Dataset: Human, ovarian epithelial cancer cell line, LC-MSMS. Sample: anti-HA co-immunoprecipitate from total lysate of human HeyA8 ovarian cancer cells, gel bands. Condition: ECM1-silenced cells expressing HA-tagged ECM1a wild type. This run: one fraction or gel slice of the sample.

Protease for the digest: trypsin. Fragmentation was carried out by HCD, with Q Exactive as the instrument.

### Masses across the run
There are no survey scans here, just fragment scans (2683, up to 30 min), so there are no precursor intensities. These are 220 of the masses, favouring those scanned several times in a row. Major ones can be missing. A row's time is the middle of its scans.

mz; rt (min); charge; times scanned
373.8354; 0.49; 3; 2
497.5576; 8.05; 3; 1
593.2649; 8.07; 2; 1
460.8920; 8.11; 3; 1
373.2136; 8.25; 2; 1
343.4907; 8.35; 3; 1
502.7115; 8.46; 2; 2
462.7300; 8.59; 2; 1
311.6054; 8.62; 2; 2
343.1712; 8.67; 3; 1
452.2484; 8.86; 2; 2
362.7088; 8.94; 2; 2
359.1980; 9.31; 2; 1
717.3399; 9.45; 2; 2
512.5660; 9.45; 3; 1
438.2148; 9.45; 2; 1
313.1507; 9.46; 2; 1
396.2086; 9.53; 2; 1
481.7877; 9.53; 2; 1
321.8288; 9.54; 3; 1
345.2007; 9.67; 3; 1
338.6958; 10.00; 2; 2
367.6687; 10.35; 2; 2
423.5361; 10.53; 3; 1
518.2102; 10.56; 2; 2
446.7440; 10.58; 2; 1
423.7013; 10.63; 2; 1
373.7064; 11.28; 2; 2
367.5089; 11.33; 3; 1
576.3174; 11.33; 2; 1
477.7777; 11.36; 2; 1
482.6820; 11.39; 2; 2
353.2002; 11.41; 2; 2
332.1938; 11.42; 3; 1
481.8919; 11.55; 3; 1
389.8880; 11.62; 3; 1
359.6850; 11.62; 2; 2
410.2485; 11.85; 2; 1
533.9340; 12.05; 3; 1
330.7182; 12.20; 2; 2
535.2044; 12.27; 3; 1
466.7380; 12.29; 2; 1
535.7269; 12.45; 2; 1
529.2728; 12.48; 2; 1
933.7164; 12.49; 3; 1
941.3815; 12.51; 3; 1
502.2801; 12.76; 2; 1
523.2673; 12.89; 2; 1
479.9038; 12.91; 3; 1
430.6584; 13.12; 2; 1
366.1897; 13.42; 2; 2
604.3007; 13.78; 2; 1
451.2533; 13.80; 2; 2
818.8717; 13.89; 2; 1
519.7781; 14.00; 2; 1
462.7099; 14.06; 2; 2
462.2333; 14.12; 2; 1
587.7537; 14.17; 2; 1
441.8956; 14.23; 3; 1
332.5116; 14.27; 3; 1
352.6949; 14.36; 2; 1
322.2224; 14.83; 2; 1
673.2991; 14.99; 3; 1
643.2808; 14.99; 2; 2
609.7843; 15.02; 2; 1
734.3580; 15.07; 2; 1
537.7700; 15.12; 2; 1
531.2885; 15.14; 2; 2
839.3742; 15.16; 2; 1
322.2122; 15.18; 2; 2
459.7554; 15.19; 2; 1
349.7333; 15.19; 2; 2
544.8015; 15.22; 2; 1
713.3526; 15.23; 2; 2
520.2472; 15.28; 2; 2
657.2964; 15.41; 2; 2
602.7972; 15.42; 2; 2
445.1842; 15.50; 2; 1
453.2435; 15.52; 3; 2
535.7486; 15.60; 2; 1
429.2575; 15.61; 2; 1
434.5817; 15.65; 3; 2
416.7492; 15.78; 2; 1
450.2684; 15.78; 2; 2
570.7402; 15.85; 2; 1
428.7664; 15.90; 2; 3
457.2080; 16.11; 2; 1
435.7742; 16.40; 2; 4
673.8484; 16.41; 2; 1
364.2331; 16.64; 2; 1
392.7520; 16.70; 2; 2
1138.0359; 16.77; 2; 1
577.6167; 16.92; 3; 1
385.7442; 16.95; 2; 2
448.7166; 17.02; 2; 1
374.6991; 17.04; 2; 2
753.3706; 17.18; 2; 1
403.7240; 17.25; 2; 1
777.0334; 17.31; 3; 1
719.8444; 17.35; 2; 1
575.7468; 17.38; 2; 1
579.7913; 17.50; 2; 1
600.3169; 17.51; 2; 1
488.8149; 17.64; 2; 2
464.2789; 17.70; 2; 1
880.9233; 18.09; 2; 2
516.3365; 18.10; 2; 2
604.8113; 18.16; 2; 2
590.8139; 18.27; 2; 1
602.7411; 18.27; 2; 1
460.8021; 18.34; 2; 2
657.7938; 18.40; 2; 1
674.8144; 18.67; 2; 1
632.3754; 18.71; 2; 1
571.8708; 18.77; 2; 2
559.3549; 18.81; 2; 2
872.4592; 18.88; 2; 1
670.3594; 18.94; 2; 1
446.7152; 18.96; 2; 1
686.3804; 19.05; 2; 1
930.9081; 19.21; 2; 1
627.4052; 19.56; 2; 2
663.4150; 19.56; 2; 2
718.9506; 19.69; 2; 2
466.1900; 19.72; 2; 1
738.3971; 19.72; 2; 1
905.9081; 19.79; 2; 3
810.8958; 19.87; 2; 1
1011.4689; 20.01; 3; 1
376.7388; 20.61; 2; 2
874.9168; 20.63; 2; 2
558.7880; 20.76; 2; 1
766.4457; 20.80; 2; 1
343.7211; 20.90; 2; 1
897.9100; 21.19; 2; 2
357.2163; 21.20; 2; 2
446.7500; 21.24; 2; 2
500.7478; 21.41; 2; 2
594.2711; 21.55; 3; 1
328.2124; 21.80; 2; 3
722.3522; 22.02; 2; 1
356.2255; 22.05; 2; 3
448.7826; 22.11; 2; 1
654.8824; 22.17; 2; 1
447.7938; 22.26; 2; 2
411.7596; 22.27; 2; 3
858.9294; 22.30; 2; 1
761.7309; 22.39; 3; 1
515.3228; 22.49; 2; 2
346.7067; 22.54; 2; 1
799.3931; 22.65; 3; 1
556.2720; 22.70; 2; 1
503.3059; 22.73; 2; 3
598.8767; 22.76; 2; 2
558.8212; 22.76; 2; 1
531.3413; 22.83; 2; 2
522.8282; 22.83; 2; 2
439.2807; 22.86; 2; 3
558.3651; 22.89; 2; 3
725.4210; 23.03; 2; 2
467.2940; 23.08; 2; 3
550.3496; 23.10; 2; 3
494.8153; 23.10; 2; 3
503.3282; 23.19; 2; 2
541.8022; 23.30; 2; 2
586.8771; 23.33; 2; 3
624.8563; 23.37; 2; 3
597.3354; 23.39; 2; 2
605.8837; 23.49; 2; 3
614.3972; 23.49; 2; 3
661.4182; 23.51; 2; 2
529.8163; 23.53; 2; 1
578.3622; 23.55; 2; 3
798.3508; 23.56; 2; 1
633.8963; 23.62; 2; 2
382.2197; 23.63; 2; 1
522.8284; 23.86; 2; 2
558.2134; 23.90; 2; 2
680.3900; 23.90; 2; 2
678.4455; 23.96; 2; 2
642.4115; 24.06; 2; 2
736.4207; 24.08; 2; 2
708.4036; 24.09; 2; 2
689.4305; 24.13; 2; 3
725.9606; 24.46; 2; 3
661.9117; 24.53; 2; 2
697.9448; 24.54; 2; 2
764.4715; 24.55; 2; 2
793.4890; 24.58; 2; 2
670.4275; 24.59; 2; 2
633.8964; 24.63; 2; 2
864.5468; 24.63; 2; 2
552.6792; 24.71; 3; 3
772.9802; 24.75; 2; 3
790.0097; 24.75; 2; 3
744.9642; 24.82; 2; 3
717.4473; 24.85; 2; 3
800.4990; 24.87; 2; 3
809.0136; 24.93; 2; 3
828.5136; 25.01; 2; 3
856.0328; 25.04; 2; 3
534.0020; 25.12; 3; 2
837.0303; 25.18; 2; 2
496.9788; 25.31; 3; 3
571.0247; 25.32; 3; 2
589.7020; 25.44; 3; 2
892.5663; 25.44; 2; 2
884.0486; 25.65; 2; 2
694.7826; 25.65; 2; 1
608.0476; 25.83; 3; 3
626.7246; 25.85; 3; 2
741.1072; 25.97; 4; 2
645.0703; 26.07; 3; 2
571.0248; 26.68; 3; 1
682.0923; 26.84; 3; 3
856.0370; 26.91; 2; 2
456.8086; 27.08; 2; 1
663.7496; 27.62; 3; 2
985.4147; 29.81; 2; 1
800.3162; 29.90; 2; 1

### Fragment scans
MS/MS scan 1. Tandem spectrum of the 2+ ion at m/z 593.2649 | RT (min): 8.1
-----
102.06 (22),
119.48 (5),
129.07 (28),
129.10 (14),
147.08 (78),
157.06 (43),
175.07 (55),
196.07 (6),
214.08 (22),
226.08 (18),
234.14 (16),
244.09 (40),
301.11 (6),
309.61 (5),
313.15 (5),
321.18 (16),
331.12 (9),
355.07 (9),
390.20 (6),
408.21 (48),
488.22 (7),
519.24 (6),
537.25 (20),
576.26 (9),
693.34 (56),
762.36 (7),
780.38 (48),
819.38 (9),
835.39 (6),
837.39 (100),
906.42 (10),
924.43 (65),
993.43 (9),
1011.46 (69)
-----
Peptide: SSSSGSVGESSSK (confidence 98%)
Source protein: Keratin, type I cytoskeletal 10 (KRT10, P13645) (or a close relative), a common contaminant
Labelled peaks:
- imm E, 102.06
- y1-H2O, 129.10
- a2, 147.08
- b2-H2O, 157.06
- b2, 175.07
- y2, 234.14
- b3-H2O, 244.09
- y3, 321.18
- b4-H2O, 331.12
- y4-H2O, 390.20
- y4, 408.21
- y5-H2O, 519.24
- y5, 537.25
- y6-H2O, 576.26
- y7, 693.34
- y8-H2O, 762.36
- y8, 780.38
- y9-H2O, 819.38
- y9, 837.39
- y10-H2O, 906.42
- y10, 924.43
- y11, 1011.46

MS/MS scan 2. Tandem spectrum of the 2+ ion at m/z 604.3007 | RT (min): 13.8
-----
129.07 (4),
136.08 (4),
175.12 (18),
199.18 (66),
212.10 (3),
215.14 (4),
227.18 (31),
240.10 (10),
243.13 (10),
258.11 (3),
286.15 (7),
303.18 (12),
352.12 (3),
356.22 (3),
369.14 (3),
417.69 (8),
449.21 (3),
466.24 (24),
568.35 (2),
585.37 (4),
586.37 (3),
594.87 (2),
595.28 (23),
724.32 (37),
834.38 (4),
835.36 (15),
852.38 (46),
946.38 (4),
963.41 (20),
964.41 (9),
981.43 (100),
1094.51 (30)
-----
Peptide: ILEQEEYQR (confidence 99%)
Source protein: Myosin-9 (MYH9, P35579) (or a close relative)
Labelled peaks:
- imm Y, 136.08
- y1, 175.12
- a2, 199.18
- internal LE-CO, 215.14
- b2, 227.18
- internal EQ-H2O, 240.10
- internal LE, 243.13
- internal EQ, 258.11
- y2-NH3, 286.15
- y2, 303.18
- b3, 356.22
- y6-H2O 2+, 417.69
- y3-NH3, 449.21
- y3, 466.24
- y4, 595.28
- y5, 724.32
- y6-H2O, 834.38
- y6-NH3, 835.36
- y6, 852.38
- y7-H2O, 963.41
- y7-NH3, 964.41
- y7, 981.43
- y8, 1094.51

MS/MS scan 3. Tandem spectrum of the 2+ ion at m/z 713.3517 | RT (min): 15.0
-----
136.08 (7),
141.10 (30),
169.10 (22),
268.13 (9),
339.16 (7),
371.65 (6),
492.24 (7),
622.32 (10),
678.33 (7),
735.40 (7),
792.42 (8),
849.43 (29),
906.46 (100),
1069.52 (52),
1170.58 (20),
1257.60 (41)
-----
Peptide: APSTYGGGLSVSSSR (confidence 99%)
Source protein: Keratin, type I cytoskeletal 14 (KRT14, P02533) (or a close relative), a common contaminant
Labelled peaks:
- imm Y, 136.08
- a2, 141.10
- b2, 169.10
- b4-H2O, 339.16
- y6, 622.32
- y7, 735.40
- y8, 792.42
- y9, 849.43
- y10, 906.46
- y11, 1069.52
- y12, 1170.58
- y13, 1257.60

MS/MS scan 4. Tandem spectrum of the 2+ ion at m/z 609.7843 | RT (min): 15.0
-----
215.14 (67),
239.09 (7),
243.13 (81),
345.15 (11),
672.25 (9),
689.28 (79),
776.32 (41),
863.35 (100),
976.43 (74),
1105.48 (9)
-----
Peptide: IEISSPC[Carbamidomethyl]C[Carbamidomethyl]PR (confidence 99%)
Source protein: Keratinocyte proline-rich protein (KPRP, Q5T749) (or a close relative), a common contaminant
Labelled peaks:
- a2, 215.14
- b2, 243.13
- y5 2+, 345.15
- y5, 689.28
- y6, 776.32
- y7, 863.35
- y8, 976.43
- y9, 1105.48

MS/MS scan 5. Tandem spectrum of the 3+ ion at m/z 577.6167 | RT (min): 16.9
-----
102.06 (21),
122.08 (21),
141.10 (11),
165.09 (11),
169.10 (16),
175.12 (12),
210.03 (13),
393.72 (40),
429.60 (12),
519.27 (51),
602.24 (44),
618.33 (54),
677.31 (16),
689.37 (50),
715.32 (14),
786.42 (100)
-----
Peptide: AGDKDDITEPAVC[Carbamidomethyl]ALR (confidence 90%)
Source protein: Junction plakoglobin (JUP, P14923)
Labelled peaks:
- imm E, 102.06
- internal PA-CO, 141.10
- internal PA, 169.10
- y1, 175.12
- y7 2+, 393.72
- y4, 519.27
- b6, 602.24
- y5, 618.33
- y6, 689.37
- b7, 715.32
- y7, 786.42

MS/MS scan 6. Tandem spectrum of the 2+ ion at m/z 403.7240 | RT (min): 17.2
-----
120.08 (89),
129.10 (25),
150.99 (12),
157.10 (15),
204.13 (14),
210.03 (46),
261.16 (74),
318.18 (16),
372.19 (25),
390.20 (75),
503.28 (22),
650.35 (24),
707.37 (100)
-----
Peptide: VGFLEGGK (confidence 99%)
Source protein: Trypsin (P00761, Sus scrofa) (or a close relative), a common contaminant
Labelled peaks:
- imm F, 120.08
- a2, 129.10
- b2, 157.10
- y2, 204.13
- y3, 261.16
- internal GFL, 318.18
- y4-H2O, 372.19
- y4, 390.20
- y5, 503.28
- y6, 650.35
- y7, 707.37

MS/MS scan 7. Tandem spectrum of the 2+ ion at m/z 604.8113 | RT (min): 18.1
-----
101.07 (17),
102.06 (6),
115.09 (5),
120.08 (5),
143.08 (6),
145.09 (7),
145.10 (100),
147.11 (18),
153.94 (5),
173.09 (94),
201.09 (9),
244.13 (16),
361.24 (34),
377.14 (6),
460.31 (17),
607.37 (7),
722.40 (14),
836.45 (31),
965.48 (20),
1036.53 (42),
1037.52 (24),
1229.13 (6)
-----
Peptide: TAAENDFVTLK (confidence 99%)
Source protein: Keratin, type II cytoskeletal 2 epidermal (KRT2, P35908) (or a close relative), a common contaminant
Labelled peaks:
- imm E, 102.06
- internal AA-CO, 115.09
- imm F, 120.08
- internal AA, 143.08
- a2, 145.10
- y1, 147.11
- b2, 173.09
- internal AE, 201.09
- b3, 244.13
- y3, 361.24
- internal NDF, 377.14
- y4, 460.31
- y5, 607.37
- y6, 722.40
- y7, 836.45
- y8, 965.48
- y9, 1036.53

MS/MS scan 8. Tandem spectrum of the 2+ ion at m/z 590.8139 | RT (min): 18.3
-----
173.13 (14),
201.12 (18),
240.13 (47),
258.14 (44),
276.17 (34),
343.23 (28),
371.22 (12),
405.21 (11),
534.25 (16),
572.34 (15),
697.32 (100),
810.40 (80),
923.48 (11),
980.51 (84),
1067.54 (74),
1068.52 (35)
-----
Peptide: ISGLIYEETR (confidence 99%)
Source protein: Histone H4 (H4C1, P62805)
Labelled peaks:
- a2, 173.13
- b2, 201.12
- b3-H2O, 240.13
- b3, 258.14
- y2, 276.17
- a4, 343.23
- b4, 371.22
- y3, 405.21
- y4, 534.25
- y5, 697.32
- y6, 810.40
- y7, 923.48
- y8, 980.51
- y9, 1067.54

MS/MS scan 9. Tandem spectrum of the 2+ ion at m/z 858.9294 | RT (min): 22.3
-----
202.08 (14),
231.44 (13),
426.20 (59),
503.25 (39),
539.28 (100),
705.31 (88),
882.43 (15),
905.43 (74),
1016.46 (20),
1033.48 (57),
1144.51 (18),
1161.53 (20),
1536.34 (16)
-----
Peptide: QISNLQQSISDAEQR (confidence 90%)
Source protein: Keratin, type II cytoskeletal 1 (KRT1, P04264) (or a close relative), a common contaminant
Labelled peaks:
- internal SN, 202.08
- b4-NH3, 426.20
- y4, 503.25
- b5-NH3, 539.28
- y6, 705.31
- b8-NH3, 882.43
- y8, 905.43
- y9-NH3, 1016.46
- y9, 1033.48
- y10-NH3, 1144.51
- y10, 1161.53

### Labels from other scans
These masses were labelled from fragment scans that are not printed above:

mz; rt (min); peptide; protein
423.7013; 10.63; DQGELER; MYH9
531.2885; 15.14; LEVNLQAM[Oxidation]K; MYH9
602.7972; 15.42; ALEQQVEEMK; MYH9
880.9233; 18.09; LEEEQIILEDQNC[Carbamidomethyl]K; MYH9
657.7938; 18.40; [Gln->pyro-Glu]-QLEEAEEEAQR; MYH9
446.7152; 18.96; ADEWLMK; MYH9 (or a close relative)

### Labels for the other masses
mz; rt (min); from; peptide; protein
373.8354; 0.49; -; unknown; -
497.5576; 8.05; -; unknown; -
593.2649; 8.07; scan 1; SSSSGSVGESSSK; KRT10 (or a close relative), a contaminant
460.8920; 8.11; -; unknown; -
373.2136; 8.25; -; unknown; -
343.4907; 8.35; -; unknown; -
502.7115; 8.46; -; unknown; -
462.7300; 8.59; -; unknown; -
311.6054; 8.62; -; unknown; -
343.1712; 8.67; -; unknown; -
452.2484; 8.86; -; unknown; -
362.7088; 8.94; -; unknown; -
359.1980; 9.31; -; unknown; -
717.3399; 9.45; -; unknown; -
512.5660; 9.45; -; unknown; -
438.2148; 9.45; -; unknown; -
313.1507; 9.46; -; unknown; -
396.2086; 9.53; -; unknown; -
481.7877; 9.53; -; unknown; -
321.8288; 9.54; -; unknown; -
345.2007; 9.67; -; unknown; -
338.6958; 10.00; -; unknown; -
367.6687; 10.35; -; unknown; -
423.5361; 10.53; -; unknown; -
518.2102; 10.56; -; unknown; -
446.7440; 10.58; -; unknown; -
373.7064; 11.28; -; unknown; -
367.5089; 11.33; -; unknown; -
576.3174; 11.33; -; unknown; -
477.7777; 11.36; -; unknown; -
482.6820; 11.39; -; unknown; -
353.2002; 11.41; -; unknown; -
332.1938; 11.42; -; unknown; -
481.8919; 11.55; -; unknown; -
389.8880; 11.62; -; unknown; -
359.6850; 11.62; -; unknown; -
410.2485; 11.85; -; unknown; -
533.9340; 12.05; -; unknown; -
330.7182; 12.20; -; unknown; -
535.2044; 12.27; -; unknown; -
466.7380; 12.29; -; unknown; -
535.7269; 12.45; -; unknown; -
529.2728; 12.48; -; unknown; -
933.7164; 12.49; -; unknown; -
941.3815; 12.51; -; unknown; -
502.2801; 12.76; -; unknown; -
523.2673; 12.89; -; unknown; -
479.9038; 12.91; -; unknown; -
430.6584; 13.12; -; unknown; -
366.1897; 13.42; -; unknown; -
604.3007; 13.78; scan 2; ILEQEEYQR; MYH9 (or a close relative)
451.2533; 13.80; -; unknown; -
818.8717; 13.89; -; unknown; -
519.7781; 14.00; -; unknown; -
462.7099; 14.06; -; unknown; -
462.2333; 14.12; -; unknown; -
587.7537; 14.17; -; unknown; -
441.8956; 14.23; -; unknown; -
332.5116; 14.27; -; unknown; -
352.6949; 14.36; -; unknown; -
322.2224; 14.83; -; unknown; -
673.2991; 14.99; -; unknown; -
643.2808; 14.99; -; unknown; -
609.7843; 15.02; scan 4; IEISSPC[Carbamidomethyl]C[Carbamidomethyl]PR; KPRP (or a close relative), a contaminant
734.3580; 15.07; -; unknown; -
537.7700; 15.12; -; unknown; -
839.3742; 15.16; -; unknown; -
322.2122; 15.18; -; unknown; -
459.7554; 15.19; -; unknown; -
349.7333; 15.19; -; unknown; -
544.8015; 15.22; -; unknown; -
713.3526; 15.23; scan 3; APSTYGGGLSVSSSR; KRT14 (or a close relative), a contaminant
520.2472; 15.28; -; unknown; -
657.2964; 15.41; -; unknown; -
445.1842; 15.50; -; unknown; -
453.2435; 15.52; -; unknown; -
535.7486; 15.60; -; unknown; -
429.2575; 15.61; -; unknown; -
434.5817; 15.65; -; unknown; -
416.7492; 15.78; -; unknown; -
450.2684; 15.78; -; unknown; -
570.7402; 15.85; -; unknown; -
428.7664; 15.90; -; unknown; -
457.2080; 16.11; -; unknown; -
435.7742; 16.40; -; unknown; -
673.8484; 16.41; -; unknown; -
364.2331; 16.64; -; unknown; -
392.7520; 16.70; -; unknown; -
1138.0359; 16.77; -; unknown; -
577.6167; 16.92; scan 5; AGDKDDITEPAVC[Carbamidomethyl]ALR; JUP
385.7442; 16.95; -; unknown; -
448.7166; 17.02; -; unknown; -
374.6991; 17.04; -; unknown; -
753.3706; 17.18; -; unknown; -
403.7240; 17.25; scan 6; VGFLEGGK; Trypsin (P00761) of Sus scrofa (or a close relative), a contaminant
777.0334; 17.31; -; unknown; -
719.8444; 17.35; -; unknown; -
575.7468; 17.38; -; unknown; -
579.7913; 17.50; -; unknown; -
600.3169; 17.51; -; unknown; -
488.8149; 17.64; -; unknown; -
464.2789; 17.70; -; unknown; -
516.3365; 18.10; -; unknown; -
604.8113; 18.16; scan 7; TAAENDFVTLK; KRT2 (or a close relative), a contaminant
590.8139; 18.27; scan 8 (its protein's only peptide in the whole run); ISGLIYEETR; H4C1 (rests on one peptide)
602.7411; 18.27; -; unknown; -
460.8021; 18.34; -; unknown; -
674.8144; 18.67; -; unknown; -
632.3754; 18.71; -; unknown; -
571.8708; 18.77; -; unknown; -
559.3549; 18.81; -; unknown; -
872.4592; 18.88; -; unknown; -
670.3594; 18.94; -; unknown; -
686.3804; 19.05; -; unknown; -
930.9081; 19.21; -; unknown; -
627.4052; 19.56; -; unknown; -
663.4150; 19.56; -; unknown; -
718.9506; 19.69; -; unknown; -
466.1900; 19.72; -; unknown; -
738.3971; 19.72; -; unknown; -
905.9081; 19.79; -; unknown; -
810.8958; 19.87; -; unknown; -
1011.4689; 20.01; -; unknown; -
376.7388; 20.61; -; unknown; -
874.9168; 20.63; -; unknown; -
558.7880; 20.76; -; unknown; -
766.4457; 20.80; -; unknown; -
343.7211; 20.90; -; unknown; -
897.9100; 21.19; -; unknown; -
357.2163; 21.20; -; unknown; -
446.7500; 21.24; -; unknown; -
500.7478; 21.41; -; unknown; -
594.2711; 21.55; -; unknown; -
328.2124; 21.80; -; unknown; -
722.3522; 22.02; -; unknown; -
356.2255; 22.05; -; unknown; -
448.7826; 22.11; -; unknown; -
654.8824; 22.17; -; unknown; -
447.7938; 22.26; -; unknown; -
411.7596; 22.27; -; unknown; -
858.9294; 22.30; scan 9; QISNLQQSISDAEQR; KRT1 (or a close relative), a contaminant
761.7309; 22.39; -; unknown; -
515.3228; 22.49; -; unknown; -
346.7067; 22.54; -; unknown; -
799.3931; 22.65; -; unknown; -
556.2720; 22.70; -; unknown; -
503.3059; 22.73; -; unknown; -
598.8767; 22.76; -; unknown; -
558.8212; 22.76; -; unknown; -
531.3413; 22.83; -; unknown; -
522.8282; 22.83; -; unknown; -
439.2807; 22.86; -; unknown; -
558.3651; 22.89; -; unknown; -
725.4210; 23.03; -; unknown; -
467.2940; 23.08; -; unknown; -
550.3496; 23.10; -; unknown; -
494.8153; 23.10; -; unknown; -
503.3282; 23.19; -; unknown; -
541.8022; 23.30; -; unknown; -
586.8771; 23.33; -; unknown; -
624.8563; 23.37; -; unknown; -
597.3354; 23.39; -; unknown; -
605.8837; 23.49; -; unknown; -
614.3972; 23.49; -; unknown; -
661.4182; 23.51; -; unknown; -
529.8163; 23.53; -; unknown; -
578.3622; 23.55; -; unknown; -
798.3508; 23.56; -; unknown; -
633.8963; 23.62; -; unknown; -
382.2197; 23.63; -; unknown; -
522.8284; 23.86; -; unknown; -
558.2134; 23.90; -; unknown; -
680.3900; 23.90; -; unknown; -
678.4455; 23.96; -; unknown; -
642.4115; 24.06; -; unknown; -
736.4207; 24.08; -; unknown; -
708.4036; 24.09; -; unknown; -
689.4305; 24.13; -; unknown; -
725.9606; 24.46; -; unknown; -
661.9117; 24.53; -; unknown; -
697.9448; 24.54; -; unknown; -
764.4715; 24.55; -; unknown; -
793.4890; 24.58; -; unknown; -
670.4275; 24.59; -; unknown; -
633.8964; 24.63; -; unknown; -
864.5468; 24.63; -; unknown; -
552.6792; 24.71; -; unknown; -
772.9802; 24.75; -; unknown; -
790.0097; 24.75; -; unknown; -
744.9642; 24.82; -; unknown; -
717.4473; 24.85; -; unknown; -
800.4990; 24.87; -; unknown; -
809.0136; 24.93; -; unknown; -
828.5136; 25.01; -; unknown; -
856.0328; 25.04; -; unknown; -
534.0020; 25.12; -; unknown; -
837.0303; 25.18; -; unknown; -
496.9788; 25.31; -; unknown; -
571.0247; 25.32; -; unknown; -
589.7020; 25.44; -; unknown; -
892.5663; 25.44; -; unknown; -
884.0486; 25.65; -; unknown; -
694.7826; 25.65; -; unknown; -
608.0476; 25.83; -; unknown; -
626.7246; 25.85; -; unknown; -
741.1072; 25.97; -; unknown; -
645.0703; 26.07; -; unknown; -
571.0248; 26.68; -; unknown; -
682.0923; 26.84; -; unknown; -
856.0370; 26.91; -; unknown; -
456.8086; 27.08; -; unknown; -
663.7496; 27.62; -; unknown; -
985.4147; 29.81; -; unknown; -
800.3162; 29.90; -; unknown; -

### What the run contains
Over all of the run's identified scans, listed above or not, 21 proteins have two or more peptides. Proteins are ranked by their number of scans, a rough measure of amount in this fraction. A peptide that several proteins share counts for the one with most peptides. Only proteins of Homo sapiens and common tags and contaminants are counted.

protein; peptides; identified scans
Myosin-9 (MYH9, P35579); 61; 87
Keratin, type II cytoskeletal 1 (KRT1, P04264), a common contaminant; 23; 30
Keratin, type I cytoskeletal 10 (KRT10, P13645), a common contaminant; 20; 23
Keratin, type II cytoskeletal 2 epidermal (KRT2, P35908), a common contaminant; 16; 16
Trypsin (P00761, Sus scrofa), a common contaminant; 10; 13
Keratin, type II cytoskeletal 5 (KRT5, P13647), a common contaminant; 10; 10
Keratin, type I cytoskeletal 14 (KRT14, P02533), a common contaminant; 9; 10
Keratin, type I cytoskeletal 9 (KRT9, P35527), a common contaminant; 9; 9
Myosin-10 (MYH10, P35580); 6; 6
Talin-1 (TLN1, Q9Y490); 6; 6
Desmoplakin (DSP, P15924); 5; 5
Filamin-A (FLNA, P21333); 5; 5
Filaggrin-2 (FLG2, Q5D862), a common contaminant; 5; 5
Albumin (ALB, P02769, Bos taurus), a common contaminant; 5; 5
Albumin (ALB, P02768); 4; 4
Junction plakoglobin (JUP, P14923); 3; 3
Neuroblast differentiation-associated protein AHNAK (AHNAK, Q09666); 2; 2
Keratin, type II cytoskeletal 6A (KRT6A, P02538) (or a close relative), a common contaminant; 2; 2
Keratinocyte proline-rich protein (KPRP, Q5T749), a common contaminant; 2; 2
Dermcidin (DCD, P81605), a common contaminant; 2; 2
Filaggrin (FLG, P20930), a common contaminant; 2; 2